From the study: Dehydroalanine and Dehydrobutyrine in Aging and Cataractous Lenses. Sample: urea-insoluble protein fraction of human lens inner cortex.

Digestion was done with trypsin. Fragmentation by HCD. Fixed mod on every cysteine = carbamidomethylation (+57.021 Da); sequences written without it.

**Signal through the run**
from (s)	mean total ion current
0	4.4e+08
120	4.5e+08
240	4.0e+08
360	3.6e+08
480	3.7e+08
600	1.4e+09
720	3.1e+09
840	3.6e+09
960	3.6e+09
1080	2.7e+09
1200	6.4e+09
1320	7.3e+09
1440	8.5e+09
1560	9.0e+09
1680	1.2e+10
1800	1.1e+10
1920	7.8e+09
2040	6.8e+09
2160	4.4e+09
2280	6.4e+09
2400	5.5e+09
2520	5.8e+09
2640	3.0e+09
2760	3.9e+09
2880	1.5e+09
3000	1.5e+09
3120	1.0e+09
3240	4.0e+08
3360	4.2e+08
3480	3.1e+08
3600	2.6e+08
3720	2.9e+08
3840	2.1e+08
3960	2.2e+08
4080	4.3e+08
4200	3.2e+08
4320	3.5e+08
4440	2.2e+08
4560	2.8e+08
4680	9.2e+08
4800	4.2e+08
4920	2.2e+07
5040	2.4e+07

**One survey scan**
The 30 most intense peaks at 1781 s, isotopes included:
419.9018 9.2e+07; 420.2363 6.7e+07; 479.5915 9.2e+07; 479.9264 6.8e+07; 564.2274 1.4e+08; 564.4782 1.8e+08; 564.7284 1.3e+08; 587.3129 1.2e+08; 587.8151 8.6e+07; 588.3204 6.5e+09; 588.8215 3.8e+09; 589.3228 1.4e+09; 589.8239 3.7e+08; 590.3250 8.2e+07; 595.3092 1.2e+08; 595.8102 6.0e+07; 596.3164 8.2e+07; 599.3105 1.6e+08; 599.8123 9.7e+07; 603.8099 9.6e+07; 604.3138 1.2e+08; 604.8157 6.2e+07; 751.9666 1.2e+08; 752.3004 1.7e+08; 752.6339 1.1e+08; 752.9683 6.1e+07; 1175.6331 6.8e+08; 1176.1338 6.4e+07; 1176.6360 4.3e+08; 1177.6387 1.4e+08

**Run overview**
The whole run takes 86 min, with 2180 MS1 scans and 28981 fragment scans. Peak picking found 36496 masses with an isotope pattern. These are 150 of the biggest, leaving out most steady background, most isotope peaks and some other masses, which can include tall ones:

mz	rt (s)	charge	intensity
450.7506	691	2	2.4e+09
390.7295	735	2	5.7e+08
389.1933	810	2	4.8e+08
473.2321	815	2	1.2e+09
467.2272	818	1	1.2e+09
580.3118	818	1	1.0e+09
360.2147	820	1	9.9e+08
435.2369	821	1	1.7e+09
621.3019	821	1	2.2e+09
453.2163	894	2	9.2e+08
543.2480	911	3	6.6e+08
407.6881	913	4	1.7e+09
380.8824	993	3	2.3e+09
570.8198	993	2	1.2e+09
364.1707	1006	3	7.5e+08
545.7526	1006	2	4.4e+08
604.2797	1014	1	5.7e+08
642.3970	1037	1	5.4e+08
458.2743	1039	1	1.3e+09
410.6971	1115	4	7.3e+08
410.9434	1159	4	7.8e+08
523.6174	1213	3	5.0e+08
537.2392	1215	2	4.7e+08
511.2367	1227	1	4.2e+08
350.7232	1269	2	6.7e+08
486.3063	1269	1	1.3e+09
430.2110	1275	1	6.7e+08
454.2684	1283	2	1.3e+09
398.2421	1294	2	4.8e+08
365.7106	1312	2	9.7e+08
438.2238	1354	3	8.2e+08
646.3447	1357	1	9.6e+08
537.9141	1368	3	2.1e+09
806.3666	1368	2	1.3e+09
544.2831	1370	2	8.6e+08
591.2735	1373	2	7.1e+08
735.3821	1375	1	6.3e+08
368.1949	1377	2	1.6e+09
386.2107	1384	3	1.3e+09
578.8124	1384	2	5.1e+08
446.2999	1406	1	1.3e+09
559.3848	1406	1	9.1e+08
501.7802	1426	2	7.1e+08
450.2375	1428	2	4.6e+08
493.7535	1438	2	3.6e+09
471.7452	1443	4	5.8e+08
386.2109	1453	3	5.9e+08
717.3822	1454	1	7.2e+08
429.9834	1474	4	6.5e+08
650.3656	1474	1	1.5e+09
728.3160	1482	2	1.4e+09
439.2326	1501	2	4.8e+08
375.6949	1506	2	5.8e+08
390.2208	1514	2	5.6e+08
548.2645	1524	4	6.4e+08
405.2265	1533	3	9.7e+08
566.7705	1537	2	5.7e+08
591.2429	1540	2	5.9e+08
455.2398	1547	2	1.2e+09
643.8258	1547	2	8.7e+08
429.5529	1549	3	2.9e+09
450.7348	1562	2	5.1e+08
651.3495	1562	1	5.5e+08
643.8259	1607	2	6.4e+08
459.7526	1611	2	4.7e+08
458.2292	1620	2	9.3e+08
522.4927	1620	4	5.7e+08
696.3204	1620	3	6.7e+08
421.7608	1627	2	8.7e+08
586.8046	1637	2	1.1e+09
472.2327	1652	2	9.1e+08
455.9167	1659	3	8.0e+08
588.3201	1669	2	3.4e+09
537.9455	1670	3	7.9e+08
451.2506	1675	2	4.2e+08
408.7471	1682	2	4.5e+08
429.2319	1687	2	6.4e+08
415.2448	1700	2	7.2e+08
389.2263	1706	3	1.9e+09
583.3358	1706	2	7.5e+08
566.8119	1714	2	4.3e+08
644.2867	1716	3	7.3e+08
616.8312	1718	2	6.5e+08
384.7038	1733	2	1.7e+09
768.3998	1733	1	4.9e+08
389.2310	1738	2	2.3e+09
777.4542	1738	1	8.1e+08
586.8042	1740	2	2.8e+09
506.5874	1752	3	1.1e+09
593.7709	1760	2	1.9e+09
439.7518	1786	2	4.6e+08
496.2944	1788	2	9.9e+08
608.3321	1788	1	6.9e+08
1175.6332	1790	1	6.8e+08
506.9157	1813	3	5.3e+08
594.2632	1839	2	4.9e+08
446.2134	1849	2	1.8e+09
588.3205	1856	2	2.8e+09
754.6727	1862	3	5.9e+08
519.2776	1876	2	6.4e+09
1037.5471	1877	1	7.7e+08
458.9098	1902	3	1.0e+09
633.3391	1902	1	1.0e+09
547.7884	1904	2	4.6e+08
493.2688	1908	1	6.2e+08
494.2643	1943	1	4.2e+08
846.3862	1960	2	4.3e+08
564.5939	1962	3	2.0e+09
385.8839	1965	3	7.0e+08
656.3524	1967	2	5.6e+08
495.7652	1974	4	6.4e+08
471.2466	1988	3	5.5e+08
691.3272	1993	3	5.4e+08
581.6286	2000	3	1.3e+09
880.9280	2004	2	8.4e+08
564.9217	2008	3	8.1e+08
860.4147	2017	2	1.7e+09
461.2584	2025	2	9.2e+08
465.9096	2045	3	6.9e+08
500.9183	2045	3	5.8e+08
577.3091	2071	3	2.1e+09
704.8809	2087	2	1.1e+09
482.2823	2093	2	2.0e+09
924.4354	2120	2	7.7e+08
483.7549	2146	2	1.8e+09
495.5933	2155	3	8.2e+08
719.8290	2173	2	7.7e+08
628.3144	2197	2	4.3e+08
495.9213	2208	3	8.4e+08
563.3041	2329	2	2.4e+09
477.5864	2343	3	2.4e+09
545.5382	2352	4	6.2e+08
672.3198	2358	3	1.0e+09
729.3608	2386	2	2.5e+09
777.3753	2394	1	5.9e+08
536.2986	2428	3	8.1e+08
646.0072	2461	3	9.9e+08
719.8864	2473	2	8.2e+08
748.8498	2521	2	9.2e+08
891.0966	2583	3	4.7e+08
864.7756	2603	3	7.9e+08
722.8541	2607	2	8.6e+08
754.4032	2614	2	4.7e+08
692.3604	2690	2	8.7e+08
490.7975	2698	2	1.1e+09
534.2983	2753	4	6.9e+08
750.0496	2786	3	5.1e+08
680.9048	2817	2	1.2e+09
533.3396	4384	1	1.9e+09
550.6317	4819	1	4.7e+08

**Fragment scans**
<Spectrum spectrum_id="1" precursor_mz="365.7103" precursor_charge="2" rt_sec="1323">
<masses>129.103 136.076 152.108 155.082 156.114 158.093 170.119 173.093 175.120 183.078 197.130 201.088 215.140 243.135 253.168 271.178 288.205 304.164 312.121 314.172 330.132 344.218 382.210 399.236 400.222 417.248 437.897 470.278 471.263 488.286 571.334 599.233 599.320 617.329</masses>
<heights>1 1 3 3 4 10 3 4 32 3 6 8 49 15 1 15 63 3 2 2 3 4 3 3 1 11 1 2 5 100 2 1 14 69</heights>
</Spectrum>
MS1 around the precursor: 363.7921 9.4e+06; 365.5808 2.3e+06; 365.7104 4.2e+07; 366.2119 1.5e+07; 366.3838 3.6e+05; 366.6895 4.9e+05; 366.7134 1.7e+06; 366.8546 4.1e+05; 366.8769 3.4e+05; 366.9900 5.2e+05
Candidate: LEAGNVK
Estimated confidence: 90%
Source protein: Fibrillin-1 (FBN1, P35555)
Marked peaks: y1-18 (129.103) | int. EA-28 (173.093) | int. EA-18 (183.078) | int. EA (201.088) | a2 (215.140) | b2 (243.135) | b3 (314.172) | y4-18 (399.236) | y4-17 (400.222) | y4 (417.248) | y5-17 (471.263) | y5 (488.286) | y6-18 (599.320) | y6 (617.329)

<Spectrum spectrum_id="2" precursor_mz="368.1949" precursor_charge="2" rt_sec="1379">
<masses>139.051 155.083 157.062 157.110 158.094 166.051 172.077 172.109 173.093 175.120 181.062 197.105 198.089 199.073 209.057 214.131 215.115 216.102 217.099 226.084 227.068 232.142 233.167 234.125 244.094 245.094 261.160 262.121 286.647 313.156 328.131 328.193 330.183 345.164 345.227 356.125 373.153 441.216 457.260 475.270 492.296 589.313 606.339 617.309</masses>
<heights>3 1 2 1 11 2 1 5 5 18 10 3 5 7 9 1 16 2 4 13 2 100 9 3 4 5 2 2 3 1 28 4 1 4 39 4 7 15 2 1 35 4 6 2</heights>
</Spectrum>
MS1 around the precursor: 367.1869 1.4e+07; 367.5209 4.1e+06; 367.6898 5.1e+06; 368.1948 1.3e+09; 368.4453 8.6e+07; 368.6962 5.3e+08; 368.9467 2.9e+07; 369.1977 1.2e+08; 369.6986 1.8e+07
Candidate: GADFIGR
Estimated confidence: 95%
Source protein: Adhesion G protein-coupled receptor L2 (ADGRL2, O95490)
Marked peaks: y1-18 (157.110) | y1-17 (158.094) | y1 (175.120) | y2-18 (214.131) | y2-17 (215.115) | a3 (216.102) | b3-18 (226.084) | y2 (232.142) | int. FI-28 (233.167) | b3 (244.094) | int. FI (261.160) | y3 (345.227) | b4-18 (373.153) | y4-17 (475.270) | y4 (492.296) | y5-18 (589.313)

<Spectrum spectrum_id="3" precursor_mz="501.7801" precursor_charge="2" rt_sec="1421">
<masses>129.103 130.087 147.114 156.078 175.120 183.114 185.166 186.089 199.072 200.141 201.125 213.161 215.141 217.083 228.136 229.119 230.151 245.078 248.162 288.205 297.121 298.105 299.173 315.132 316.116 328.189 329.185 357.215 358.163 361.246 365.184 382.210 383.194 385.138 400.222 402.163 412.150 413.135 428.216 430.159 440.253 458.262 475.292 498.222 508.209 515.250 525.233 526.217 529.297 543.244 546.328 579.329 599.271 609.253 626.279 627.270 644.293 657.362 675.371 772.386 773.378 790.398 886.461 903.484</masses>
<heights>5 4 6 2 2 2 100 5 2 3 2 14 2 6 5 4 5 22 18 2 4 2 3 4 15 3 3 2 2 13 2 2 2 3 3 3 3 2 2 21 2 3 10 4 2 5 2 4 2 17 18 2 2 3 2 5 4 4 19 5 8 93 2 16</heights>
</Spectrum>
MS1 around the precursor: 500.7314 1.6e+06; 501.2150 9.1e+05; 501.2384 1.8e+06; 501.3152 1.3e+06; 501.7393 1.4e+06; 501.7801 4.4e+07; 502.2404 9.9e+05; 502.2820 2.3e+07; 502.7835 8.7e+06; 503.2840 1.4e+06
Candidate: VIDEANLTK
Estimated confidence: 99%
Source protein: Phakinin (BFSP2, Q13515)
Marked peaks: y1-18 (129.103) | y1-17 (130.087) | y1 (147.114) | a2 (185.166) | int. AN (186.089) | int. NL-28 (200.141) | int. ID-28 (201.125) | b2 (213.161) | int. LT (215.141) | int. DE-28 (217.083) | int. NL (228.136) | int. ID (229.119) | y2-18 (230.151) | int. DE (245.078) | y2 (248.162) | int. EAN-18 (297.121) | int. DEA-18 (298.105) | int. ANL (299.173) | int. EAN (315.132) | int. DEA (316.116) | b3 (328.189) | y6-18^2+ (329.185) | int. IDE (358.163) | y3 (361.246) | int. ANLT (400.222) | int. EANL (428.216) | int. DEAN (430.159) | y4-17 (458.262) | y4 (475.292) | y5-17 (529.297) | y5 (546.328) | y6-18 (657.362) | y6 (675.371) | y7-18 (772.386) | y7-17 (773.378) | y7 (790.398) | y8-17 (886.461) | y8 (903.484)

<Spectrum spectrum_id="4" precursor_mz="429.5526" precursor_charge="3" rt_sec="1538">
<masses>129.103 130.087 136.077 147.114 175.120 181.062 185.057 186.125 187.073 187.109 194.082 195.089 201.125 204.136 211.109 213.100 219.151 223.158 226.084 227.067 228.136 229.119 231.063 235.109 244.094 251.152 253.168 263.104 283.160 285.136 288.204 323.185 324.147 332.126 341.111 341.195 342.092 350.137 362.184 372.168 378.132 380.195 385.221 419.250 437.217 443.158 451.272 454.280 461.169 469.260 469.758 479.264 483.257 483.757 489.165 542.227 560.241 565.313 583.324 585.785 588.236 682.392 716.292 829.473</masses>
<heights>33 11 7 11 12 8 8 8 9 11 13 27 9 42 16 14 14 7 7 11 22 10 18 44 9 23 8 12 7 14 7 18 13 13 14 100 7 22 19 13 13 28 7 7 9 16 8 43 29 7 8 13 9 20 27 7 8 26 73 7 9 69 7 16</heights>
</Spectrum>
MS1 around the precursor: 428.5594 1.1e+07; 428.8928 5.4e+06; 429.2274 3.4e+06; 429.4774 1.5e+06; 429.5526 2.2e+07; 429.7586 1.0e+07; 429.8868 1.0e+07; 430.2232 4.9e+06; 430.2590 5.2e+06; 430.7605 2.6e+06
Candidate: VQDDFVEIHGK
Estimated confidence: 99%
Source protein: Alpha-crystallin A chain (CRYAA, P02489)
Marked peaks: y1-18 (129.103) | y1-17 (130.087) | y1 (147.114) | y2-18 (186.125) | y2-17 (187.109) | y2 (204.136) | b2-17 (211.109) | b2 (228.136) | y5-18^2+ (283.160) | y3-18 (323.185) | y3 (341.195) | int. EIH-18 (362.184) | int. DDF (378.132) | int. EIH (380.195) | int. EIHG (437.217) | y4 (454.280) | int. VEIH (479.264) | y5-18 (565.313) | y5 (583.324) | b5-17 (588.236) | y6 (682.392)

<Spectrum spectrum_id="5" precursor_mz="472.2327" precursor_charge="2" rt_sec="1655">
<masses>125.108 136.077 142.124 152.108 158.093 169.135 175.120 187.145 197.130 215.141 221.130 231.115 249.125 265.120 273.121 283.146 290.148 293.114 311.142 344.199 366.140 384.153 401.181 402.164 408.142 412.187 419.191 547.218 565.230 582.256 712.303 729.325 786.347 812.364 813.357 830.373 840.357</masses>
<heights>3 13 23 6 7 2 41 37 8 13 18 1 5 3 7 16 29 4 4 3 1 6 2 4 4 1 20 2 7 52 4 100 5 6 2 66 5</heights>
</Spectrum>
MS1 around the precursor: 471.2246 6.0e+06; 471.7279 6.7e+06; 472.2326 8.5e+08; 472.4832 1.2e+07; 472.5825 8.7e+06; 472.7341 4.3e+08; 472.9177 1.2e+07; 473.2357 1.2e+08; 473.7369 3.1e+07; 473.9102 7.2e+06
Candidate: ITFYEDR
Estimated confidence: 99%
Source protein: Gamma-crystallin C (CRYGC, P07315) (or a close relative)
Marked peaks: Imm-Y (136.077) | y1-17 (158.093) | y1 (175.120) | a2 (187.145) | b2-18 (197.130) | b2 (215.141) | int. TF-28 (221.130) | int. TF-18 (231.115) | int. TF (249.125) | int. YE-28 (265.120) | y2-17 (273.121) | int. FY-28 (283.146) | y2 (290.148) | int. YE (293.114) | int. FY (311.142) | b3-18 (344.199) | y3-18 (401.181) | y3-17 (402.164) | int. YED (408.142) | int. TFY (412.187) | y3 (419.191) | y4-17 (565.230) | y4 (582.256) | y5-17 (712.303) | y5 (729.325) | y6-18 (812.364) | y6 (830.373)

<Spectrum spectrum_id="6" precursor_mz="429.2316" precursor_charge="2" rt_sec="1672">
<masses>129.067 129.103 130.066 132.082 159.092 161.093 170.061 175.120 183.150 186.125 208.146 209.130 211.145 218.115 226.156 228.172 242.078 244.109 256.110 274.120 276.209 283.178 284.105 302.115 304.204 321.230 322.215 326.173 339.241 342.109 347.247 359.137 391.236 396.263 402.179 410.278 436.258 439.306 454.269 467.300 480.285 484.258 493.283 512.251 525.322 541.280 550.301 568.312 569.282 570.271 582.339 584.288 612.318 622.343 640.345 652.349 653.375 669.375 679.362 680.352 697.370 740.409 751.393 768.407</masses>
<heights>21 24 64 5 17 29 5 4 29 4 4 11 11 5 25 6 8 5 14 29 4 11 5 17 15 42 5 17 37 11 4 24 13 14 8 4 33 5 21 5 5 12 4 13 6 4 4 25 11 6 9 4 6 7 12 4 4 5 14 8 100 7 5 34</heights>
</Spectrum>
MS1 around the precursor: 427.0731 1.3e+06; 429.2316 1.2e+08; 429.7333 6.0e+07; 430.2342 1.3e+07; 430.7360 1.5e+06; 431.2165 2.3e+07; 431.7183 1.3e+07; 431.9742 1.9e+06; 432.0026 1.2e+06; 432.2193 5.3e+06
Candidate: KPIDWGAA
Estimated confidence: 99%
Source protein: Gamma-crystallin S (CRYGS, P22914)
Marked peaks: int. GA (129.067) | Imm-W (159.092) | y2 (161.093) | int. PI-28 (183.150) | b2-18 (208.146) | b2-17 (209.130) | int. PI (211.145) | y3 (218.115) | b2 (226.156) | int. WG (244.109) | int. DW-28 (274.120) | int. DW (302.115) | b3-18 (321.230) | b3-17 (322.215) | int. PID (326.173) | b3 (339.241) | int. DWG (359.137) | b4-18 (436.258) | b4 (454.269) | int. PIDW (512.251) | b5-18 (622.343) | b5 (640.345) | a6 (669.375) | b6-18 (679.362) | b6 (697.370) | a7 (740.409) | b7 (768.407)

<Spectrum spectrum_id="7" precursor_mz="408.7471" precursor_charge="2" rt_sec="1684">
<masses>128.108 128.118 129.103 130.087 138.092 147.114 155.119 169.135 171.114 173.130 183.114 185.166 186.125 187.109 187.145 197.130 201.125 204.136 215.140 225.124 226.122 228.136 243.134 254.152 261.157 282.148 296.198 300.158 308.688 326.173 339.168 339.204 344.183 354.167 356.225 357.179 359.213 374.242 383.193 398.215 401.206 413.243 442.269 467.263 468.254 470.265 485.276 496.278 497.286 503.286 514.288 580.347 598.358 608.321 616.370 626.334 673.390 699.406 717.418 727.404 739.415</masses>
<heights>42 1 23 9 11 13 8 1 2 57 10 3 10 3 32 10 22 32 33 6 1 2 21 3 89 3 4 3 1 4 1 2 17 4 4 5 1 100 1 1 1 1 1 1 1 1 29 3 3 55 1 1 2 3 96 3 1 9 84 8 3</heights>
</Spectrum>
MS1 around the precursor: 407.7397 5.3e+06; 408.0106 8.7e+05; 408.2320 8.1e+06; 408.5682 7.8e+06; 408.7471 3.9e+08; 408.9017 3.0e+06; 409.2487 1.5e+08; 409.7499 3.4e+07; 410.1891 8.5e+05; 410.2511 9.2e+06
Candidate: VTLELGGK
Estimated confidence: 99%
Source protein: Aldehyde dehydrogenase 1A1 (ALDH1A1, P00352) (or a close relative)
Marked peaks: y1-18 (129.103) | y1-17 (130.087) | y1 (147.114) | int. LG (171.114) | a2 (173.130) | b2-18 (183.114) | y2-18 (186.125) | y2-17 (187.109) | int. TL-28 (187.145) | int. TL-18 (197.130) | b2 (201.125) | y2 (204.136) | int. TL (215.140) | int. LE-18 (225.124) | int. LGG (228.136) | int. LE (243.134) | y3 (261.157) | int. ELG-18 (282.148) | b3-18 (296.198) | int. ELG (300.158) | y6^2+ (308.688) | int. TLE-18 (326.173) | int. TLE (344.183) | int. ELGG (357.179) | y7^2+ (359.213) | y4 (374.242) | int. LELG (413.243) | y5-18 (485.276) | y5 (503.286) | y6-18 (598.358) | y6 (616.370) | y7-18 (699.406) | y7 (717.418)

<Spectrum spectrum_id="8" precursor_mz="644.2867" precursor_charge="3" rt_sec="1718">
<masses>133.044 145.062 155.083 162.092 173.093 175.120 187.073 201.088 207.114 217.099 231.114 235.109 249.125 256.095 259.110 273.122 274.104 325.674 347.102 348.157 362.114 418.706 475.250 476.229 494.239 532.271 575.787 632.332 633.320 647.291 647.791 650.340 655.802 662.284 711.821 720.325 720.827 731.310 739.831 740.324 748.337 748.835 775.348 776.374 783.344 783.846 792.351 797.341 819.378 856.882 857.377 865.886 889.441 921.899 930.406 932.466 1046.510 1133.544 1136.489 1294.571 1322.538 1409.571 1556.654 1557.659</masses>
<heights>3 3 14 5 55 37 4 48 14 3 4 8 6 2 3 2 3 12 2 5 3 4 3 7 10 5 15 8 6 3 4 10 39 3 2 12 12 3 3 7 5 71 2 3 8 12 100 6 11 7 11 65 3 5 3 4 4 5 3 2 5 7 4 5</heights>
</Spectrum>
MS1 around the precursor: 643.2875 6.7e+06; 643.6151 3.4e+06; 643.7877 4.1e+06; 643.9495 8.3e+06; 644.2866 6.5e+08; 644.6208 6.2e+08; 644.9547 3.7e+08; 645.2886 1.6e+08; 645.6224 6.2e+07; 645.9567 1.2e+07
Candidate: AEFSGECSNLADRGFDR
Estimated confidence: 99%
Source protein: Beta-crystallin B1 (CRYBB1, P53674)
Marked peaks: Imm-C(cam) (133.044) | int. SG (145.062) | a2 (173.093) | y1 (175.120) | int. GE (187.073) | b2 (201.088) | int. FS-28 (207.114) | int. FS-18 (217.099) | int. FS (235.109) | int. SGE-18 (256.095) | y2-17 (273.122) | int. SGE (274.104) | y5^2+ (325.674) | int. GEC (347.102) | b3 (348.157) | int. CSN (362.114) | y7^2+ (418.706) | y8^2+ (475.250) | y4-18 (476.229) | y4 (494.239) | y9^2+ (532.271) | y10^2+ (575.787) | y5-18 (632.332) | y5-17 (633.320) | y11-17^2+ (647.291) | y11-17^2+ 13C (647.791) | y5 (650.340) | y11^2+ (655.802) | y12^2+ (720.325) | y12^2+ 13C (720.827) | y13-18^2+ (739.831) | y13-17^2+ (740.324) | y6-17 (748.337) | y13^2+ (748.835) | y14-18^2+ (783.344) | y14-18^2+ 13C (783.846) | y14^2+ (792.351) | y7-17 (819.378) | y15-18^2+ (856.882) | y15-17^2+ (857.377) | y15^2+ (865.886) | y16-17^2+ (921.899) | y16^2+ (930.406) | y8-17 (932.466) | y9-17 (1046.510) | y10-17 (1133.544)

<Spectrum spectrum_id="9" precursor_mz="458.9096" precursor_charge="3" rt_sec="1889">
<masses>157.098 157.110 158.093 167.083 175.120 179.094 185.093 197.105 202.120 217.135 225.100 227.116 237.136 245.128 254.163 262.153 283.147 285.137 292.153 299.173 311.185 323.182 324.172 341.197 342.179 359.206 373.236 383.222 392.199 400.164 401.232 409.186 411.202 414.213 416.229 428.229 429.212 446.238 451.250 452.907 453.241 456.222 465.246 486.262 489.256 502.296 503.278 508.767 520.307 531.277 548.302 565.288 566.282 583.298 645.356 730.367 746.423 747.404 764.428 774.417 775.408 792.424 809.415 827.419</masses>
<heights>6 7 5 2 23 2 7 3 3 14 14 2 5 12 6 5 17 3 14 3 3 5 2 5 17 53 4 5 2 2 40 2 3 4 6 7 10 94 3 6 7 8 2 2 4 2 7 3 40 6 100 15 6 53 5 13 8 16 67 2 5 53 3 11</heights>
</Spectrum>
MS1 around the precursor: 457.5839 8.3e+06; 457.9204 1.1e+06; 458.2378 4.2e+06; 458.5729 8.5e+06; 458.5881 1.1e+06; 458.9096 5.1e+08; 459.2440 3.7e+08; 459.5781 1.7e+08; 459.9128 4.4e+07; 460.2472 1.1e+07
Candidate: RPFFPFHSPSR
Estimated confidence: 99%
Source protein: Alpha-crystallin B chain (CRYAB, P02511)
Marked peaks: int. SP-28 (157.098) | y1-18 (157.110) | y1-17 (158.093) | int. SP-18 (167.083) | y1 (175.120) | int. SP (185.093) | int. HS-28 (197.105) | int. HS (225.100) | b2-17 (237.136) | y2-17 (245.128) | b2 (254.163) | y2 (262.153) | y5-18^2+ (283.147) | int. FH (285.137) | y5^2+ (292.153) | b5^2+ (323.182) | y3-18 (341.197) | y3-17 (342.179) | y3 (359.206) | a3 (373.236) | b3-18 (383.222) | int. PFF (392.199) | b3 (401.232) | int. HSPS (409.186) | y7^2+ (414.213) | y4-18 (428.229) | y4-17 (429.212) | y4 (446.238) | precursor-18^3+ (452.907) | precursor-18^3+ 13C (453.241) | b7^2+ (465.246) | int. PFFP (489.256) | b8^2+ (508.767) | a4 (520.307) | b4-17 (531.277) | b4 (548.302) | y5-18 (565.288) | y5 (583.298) | b5 (645.356) | y6 (730.367) | a6 (764.428) | b6-18 (774.417) | b6 (792.424) | y7-18 (809.415) | y7 (827.419)

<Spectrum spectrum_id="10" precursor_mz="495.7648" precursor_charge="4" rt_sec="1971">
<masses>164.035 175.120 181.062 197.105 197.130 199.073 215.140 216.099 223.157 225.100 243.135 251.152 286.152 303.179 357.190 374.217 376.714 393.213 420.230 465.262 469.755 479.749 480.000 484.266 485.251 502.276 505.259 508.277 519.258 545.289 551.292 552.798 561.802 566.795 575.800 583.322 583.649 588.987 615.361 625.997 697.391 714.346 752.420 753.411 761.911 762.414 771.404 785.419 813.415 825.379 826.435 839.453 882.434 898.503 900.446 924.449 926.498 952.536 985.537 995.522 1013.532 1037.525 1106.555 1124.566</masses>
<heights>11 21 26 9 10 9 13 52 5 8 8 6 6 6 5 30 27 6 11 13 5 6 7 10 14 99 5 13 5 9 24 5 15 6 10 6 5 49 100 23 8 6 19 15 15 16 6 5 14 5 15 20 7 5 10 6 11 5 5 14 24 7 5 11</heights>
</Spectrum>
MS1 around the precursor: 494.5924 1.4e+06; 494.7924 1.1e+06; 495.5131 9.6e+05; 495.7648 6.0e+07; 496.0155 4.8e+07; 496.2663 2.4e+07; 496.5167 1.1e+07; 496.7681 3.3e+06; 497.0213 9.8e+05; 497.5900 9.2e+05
Candidate: SQLEEGREVLSHLQAQR
Estimated confidence: 99%
Source protein: Filensin (BFSP1, Q12934)
Marked peaks: y1 (175.120) | int. SH-28 (197.105) | b2-17 (199.073) | int. LE-28 (215.140) | b2 (216.099) | int. HL-28 (223.157) | int. SH (225.100) | int. LE (243.135) | int. HL (251.152) | y2-17 (286.152) | y2 (303.179) | y3-17 (357.190) | y3 (374.217) | y6^2+ (376.714) | y7^2+ (420.230) | y12^3+ (465.262) | y4-18 (484.266) | y4-17 (485.251) | y4 (502.276) | y13^3+ (508.277) | y14^3+ (551.292) | y15^3+ (588.987) | y5 (615.361) | y12^2+ (697.391) | y6 (752.420) | y13^2+ (761.911) | y13^2+ 13C (762.414) | y14^2+ (826.435) | y7 (839.453) | y8 (952.536) | b10-17 (1124.566)

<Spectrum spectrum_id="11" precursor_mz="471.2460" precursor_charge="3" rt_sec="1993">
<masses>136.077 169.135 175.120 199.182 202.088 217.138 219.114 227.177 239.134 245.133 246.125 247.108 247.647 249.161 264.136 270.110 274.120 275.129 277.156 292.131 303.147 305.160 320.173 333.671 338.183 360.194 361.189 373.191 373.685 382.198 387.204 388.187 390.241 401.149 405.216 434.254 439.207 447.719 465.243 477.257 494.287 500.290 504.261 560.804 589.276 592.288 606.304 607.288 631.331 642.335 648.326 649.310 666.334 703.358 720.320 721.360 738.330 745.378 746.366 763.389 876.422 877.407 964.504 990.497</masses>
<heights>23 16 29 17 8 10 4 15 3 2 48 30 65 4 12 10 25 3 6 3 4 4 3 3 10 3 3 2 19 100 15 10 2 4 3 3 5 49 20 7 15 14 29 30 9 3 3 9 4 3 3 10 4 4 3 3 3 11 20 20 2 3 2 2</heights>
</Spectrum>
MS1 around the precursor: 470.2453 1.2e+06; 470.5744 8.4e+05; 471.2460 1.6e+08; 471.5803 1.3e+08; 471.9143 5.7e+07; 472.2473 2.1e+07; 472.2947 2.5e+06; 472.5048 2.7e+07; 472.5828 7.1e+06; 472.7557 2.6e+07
Candidate: QYLLMPGDYRR
Estimated confidence: 99%
Source protein: Gamma-crystallin D (CRYGD, P07320)
Marked peaks: Imm-Y (136.077) | y1 (175.120) | int. LL-28 (199.182) | int. LM-28 (217.138) | int. LL (227.177) | y3-17^2+ (239.134) | int. LM (245.133) | y3^2+ (247.647) | int. YL-28 (249.161) | a2 (264.136) | int. PGD (270.110) | b2-18 (274.120) | int. YL (277.156) | b2 (292.131) | y4^2+ (305.160) | int. YR (320.173) | y5^2+ (333.671) | y6-18^2+ (373.191) | y6-17^2+ (373.685) | y6^2+ (382.198) | b3-18 (387.204) | b3-17 (388.187) | int. YLL (390.241) | int. MPGD (401.149) | b3 (405.216) | y7-17^2+ (439.207) | y7^2+ (447.719) | precursor-18^3+ (465.243) | y3-17 (477.257) | y3 (494.287) | b4-18 (500.290) | y8^2+ (504.261) | y9^2+ (560.804) | int. PGDYR (589.276) | y4-17 (592.288) | b5-18 (631.331) | y10^2+ (642.335) | y5-18 (648.326) | y5-17 (649.310) | y5 (666.334) | y6-18 (745.378) | y6-17 (746.366) | y6 (763.389) | y7-18 (876.422) | y7-17 (877.407) | y8-17 (990.497)

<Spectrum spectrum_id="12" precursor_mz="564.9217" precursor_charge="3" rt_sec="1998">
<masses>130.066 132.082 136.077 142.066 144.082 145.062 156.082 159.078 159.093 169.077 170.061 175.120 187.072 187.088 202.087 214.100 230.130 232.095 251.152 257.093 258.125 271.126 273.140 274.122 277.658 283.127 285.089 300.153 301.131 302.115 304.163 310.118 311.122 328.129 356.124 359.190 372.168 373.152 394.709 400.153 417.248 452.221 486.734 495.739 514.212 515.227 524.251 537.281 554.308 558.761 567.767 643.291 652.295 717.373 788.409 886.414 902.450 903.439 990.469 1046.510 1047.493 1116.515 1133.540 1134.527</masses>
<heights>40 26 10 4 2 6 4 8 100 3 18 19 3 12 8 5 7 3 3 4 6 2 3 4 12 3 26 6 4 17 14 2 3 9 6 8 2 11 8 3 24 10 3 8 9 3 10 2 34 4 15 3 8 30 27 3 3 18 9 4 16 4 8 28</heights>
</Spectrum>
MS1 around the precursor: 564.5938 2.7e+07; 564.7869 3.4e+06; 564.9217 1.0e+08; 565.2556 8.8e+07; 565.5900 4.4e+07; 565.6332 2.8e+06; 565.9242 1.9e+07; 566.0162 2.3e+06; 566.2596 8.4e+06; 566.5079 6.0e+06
Candidate: WDAWSGSN(deam)AYHIER
Estimated confidence: 99%
Source protein: Beta-crystallin A3 (CRYBA1, P05813)
Marked peaks: Imm-Y (136.077) | int. SG (145.062) | int. DA-28 (159.078) | Imm-W (159.093) | y1 (175.120) | int. DA (187.072) | int. AW-28 (230.130) | int. SGS (232.095) | int. HI (251.152) | int. AW (258.125) | a2 (274.122) | y4^2+ (277.658) | int. YH (301.131) | b2 (302.115) | y2 (304.163) | y5^2+ (359.190) | int. AYH (372.168) | b3 (373.152) | y6^2+ (394.709) | y3 (417.248) | y7^2+ (452.221) | y8-18^2+ (486.734) | y8^2+ (495.739) | y9^2+ (524.251) | y4-17 (537.281) | y4 (554.308) | y10-18^2+ (558.761) | y10^2+ (567.767) | y11-17^2+ (652.295) | y5 (717.373) | y6 (788.409) | y7-17 (886.414) | y7 (903.439) | y8 (990.469) | y9 (1047.493) | y10-18 (1116.515) | y10 (1134.527)

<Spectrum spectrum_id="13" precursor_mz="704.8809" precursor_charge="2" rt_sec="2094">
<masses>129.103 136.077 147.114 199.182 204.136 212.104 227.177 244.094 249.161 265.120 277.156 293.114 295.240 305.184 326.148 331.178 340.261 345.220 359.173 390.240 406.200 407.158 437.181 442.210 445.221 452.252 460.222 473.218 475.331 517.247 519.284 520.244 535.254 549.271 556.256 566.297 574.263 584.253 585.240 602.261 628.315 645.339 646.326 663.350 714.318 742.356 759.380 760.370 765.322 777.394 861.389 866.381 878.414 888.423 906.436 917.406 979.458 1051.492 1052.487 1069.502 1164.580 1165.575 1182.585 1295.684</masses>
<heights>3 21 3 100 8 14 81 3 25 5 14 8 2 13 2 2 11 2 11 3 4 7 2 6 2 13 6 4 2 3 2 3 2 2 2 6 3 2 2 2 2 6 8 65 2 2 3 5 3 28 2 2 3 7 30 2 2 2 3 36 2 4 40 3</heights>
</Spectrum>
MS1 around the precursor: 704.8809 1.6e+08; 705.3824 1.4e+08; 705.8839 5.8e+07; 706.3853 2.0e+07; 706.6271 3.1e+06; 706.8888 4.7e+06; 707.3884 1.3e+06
Candidate: IILYENPNFTGK
Estimated confidence: 99%
Source protein: Beta-crystallin B2 (CRYBB2, P43320)
Marked peaks: y1-18 (129.103) | Imm-Y (136.077) | y1 (147.114) | a2 (199.182) | y2 (204.136) | int. NP (212.104) | b2 (227.177) | int. EN (244.094) | int. LY-28 (249.161) | int. YE-28 (265.120) | int. LY (277.156) | int. YE (293.114) | y3 (305.184) | int. NPN (326.148) | b3 (340.261) | int. PNF (359.173) | int. ILY (390.240) | int. LYE (406.200) | int. YEN (407.158) | y4 (452.252) | int. PNFT (460.222) | int. NPNF (473.218) | int. PNFTG (517.247) | int. ILYE (519.284) | int. LYEN (520.244) | y9^2+ (535.254) | y5-17 (549.271) | y5 (566.297) | y6-18 (645.339) | y6-17 (646.326) | y6 (663.350) | y7-18 (759.380) | y7-17 (760.370) | y7 (777.394) | y8-18 (888.423) | y8 (906.436) | y9-18 (1051.492) | y9 (1069.502) | y10-18 (1164.580) | y10 (1182.585)

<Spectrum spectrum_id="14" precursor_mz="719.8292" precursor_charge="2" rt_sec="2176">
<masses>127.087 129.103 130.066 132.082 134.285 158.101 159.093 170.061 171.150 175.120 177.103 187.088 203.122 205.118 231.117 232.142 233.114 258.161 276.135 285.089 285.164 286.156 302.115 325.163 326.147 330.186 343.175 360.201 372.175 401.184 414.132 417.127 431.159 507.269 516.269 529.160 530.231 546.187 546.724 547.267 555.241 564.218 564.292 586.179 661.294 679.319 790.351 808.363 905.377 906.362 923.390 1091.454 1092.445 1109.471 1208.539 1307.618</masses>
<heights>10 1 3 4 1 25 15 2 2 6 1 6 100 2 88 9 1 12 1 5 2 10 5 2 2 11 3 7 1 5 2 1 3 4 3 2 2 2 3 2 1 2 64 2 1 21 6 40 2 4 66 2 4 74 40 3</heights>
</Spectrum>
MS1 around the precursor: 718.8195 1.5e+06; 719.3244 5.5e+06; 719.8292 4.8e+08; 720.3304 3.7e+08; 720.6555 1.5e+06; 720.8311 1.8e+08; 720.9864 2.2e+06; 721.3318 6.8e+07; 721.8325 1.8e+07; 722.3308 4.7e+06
Candidate: MVVWDEDGFQGR
Estimated confidence: 99%
Source protein: Beta-crystallin A4 (CRYBA4, P53673)
Marked peaks: Imm-W (159.093) | y1 (175.120) | a2 (203.122) | b2 (231.117) | y2 (232.142) | int. VW-28 (258.161) | int. FQ (276.135) | int. VW (286.156) | int. WD (302.115) | b3 (330.186) | y3-17 (343.175) | y3 (360.201) | int. VWD (401.184) | int. DEDG (417.127) | int. WDE (431.159) | y4 (507.269) | b4 (516.269) | int. VWDE (530.231) | int. WDED (546.187) | y9-17^2+ (546.724) | y5-17 (547.267) | y9^2+ (555.241) | y5 (564.292) | y6 (679.319) | y7-18 (790.351) | y7 (808.363) | y8-18 (905.377) | y8-17 (906.362) | y8 (923.390) | y9-18 (1091.454) | y9-17 (1092.445) | y9 (1109.471) | y10 (1208.539) | y11 (1307.618)

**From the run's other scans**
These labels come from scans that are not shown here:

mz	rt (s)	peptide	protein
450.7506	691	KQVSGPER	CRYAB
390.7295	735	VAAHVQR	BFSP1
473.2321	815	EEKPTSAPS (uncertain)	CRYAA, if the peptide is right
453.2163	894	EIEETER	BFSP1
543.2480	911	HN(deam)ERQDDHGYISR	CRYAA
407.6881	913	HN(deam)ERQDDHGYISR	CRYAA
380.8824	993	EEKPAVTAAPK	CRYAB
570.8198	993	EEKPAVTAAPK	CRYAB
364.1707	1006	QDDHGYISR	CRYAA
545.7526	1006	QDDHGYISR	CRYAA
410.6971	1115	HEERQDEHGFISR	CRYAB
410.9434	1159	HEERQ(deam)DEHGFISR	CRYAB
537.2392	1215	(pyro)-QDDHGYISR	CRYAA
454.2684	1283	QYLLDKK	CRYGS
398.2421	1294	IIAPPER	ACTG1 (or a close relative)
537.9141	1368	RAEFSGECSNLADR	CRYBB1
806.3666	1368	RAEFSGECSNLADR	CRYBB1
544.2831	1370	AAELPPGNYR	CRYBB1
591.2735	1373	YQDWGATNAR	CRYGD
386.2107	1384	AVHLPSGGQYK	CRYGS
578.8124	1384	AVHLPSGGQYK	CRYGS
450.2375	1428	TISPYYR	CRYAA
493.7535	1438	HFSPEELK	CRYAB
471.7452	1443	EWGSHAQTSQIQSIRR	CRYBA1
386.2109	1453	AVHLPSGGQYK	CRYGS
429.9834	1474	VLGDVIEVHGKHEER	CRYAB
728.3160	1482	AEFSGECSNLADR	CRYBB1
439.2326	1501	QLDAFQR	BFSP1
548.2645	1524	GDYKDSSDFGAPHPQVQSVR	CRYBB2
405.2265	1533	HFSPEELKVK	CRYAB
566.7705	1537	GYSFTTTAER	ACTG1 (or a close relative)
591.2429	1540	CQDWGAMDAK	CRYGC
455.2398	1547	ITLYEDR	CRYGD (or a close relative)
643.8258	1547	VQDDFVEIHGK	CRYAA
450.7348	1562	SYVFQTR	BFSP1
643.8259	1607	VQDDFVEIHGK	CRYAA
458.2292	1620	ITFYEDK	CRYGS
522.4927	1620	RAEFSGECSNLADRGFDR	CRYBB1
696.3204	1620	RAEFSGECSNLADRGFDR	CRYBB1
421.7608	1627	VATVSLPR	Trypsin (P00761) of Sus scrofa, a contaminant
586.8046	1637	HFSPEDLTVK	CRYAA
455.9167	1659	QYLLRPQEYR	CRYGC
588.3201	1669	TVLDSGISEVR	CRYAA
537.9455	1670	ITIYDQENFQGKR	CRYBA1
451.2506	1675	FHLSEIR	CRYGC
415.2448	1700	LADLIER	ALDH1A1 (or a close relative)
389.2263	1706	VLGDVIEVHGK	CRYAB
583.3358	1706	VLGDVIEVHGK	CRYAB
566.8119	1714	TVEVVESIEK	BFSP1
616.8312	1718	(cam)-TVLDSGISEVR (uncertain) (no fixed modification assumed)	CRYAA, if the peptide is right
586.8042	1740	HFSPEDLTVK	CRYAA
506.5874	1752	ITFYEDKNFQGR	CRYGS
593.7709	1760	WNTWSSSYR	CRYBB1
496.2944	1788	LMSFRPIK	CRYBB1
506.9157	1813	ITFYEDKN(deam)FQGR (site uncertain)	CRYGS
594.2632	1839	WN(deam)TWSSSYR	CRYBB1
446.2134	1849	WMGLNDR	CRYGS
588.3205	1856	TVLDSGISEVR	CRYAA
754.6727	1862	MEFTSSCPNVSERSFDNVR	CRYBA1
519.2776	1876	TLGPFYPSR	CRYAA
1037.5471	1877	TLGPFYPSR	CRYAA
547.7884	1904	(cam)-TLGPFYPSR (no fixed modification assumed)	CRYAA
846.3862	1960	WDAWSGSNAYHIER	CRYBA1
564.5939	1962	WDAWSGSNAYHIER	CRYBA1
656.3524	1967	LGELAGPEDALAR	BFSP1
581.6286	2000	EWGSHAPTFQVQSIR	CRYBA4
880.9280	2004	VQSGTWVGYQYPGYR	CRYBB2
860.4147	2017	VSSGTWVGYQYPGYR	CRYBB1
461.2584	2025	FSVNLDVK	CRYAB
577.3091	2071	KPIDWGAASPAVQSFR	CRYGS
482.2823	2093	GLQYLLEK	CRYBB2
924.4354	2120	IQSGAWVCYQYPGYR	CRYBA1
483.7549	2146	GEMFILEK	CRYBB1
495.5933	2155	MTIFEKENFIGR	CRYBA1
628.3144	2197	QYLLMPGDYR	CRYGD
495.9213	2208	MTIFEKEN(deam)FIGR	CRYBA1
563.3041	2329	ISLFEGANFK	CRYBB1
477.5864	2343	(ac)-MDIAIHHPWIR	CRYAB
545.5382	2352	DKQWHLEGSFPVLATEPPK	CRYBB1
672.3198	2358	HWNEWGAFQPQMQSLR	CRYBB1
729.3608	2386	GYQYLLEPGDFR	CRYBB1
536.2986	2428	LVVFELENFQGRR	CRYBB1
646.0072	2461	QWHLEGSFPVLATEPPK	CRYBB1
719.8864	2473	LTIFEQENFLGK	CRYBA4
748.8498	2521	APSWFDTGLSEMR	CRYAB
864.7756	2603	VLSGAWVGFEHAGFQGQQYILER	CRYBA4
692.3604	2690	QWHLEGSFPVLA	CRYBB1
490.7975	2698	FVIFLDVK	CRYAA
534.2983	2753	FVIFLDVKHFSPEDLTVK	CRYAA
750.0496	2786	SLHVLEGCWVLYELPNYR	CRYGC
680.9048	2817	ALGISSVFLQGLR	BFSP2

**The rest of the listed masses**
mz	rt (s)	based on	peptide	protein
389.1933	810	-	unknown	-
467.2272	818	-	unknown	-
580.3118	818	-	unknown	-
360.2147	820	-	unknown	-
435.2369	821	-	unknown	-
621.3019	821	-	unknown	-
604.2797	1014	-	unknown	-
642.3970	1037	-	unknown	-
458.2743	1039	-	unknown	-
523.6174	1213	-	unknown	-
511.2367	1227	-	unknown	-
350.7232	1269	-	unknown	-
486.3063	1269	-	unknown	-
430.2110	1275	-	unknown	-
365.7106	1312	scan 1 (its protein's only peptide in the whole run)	LEAGNVK	FBN1 (rests on one peptide)
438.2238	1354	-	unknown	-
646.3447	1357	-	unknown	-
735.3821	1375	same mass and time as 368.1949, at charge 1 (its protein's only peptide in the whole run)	GADFIGR	ADGRL2 (rests on one peptide)
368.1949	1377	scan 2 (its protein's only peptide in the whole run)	GADFIGR	ADGRL2 (rests on one peptide)
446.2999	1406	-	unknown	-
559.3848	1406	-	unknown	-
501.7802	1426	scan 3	VIDEANLTK	BFSP2
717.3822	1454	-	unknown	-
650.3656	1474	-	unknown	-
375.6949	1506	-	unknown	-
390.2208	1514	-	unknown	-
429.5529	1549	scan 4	VQDDFVEIHGK	CRYAA
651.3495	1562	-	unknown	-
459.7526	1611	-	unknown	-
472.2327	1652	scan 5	ITFYEDR	CRYGC (or a close relative)
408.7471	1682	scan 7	VTLELGGK	ALDH1A1 (or a close relative)
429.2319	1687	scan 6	KPIDWGAA	CRYGS
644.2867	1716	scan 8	AEFSGECSNLADRGFDR	CRYBB1
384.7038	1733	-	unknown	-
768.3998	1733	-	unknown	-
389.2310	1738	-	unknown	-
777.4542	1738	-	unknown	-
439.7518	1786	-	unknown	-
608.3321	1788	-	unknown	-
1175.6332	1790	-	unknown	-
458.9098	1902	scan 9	RPFFPFHSPSR	CRYAB
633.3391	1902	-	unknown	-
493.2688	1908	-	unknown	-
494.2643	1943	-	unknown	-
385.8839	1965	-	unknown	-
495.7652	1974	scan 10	SQLEEGREVLSHLQAQR	BFSP1
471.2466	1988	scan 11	QYLLMPGDYRR	CRYGD
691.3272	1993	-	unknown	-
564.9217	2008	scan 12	WDAWSGSN(deam)AYHIER	CRYBA1
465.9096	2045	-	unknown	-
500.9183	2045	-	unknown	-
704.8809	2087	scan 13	IILYENPNFTGK	CRYBB2
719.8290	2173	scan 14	MVVWDEDGFQGR	CRYBA4
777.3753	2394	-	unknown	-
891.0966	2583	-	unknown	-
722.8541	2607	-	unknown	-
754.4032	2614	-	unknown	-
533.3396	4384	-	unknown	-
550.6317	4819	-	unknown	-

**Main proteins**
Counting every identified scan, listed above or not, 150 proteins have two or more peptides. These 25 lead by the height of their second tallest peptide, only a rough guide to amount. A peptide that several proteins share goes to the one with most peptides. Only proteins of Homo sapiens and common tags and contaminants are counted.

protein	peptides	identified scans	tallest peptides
Alpha-crystallin A chain (CRYAA, P02489)	93	1346	6.5e+09 6.4e+09 2.9e+09
Beta-crystallin B1 (CRYBB1, P53674)	84	987	2.6e+09 2.5e+09 2.4e+09
Alpha-crystallin B chain (CRYAB, P02511)	89	847	3.6e+09 2.4e+09 2.4e+09
Beta-crystallin A3 (CRYBA1, P05813)	43	444	2.0e+09 1.9e+09 1.4e+09
Gamma-crystallin S (CRYGS, P22914)	51	399	2.1e+09 1.8e+09 1.3e+09
Beta-crystallin B2 (CRYBB2, P43320)	46	223	2.0e+09 1.1e+09 8.4e+08
Beta-crystallin A4 (CRYBA4, P53673)	36	287	1.3e+09 8.2e+08 7.9e+08
Gamma-crystallin C (CRYGC, P07315)	25	129	9.1e+08 8.0e+08 5.9e+08
Phakinin (BFSP2, Q13515)	51	214	1.2e+09 7.1e+08 3.9e+08
Gamma-crystallin D (CRYGD, P07320)	31	155	1.2e+09 7.1e+08 5.5e+08
Filensin (BFSP1, Q12934)	63	256	9.2e+08 6.4e+08 6.2e+08
Actin, cytoplasmic 2 (ACTG1, P63261) (or a close relative)	25	65	5.7e+08 4.8e+08 2.8e+08
Aldehyde dehydrogenase 1A1 (ALDH1A1, P00352)	47	180	7.2e+08 4.5e+08 4.1e+08
Gamma-crystallin B (CRYGB, P07316)	11	33	2.5e+08 2.2e+08 1.2e+08
Carbonyl reductase [NADPH] 1 (CBR1, P16152)	17	42	2.0e+08 1.6e+08 1.4e+08
Phosphoglycerate kinase 1 (PGK1, P00558)	17	35	1.6e+08 1.0e+08 9.6e+07
Ubiquitin carboxyl-terminal hydrolase isozyme L1 (UCHL1, P09936)	5	9	1.2e+08 1.0e+08 5.6e+07
Trypsin (P00761, Sus scrofa), a common contaminant	3	10	8.7e+08 9.3e+07 1.3e+07
Lengsin (LGSN, Q5TDP6)	7	18	8.9e+07 7.6e+07 7.1e+07
Sorbitol dehydrogenase (SORD, Q00796)	18	42	1.6e+08 7.5e+07 5.9e+07
Fructose-bisphosphate aldolase A (ALDOA, P04075)	18	27	2.2e+08 6.8e+07 4.4e+07
Lens fiber membrane intrinsic protein (LIM2, P55344)	4	14	1.5e+08 6.7e+07 1.9e+07
L-lactate dehydrogenase A chain (LDHA, P00338)	9	17	7.3e+07 6.3e+07 4.0e+07
Glutathione synthetase (GSS, P48637)	23	38	1.0e+08 5.6e+07 5.2e+07
Ras-related C3 botulinum toxin substrate 1 (RAC1, P63000)	7	13	8.7e+07 5.5e+07 4.6e+07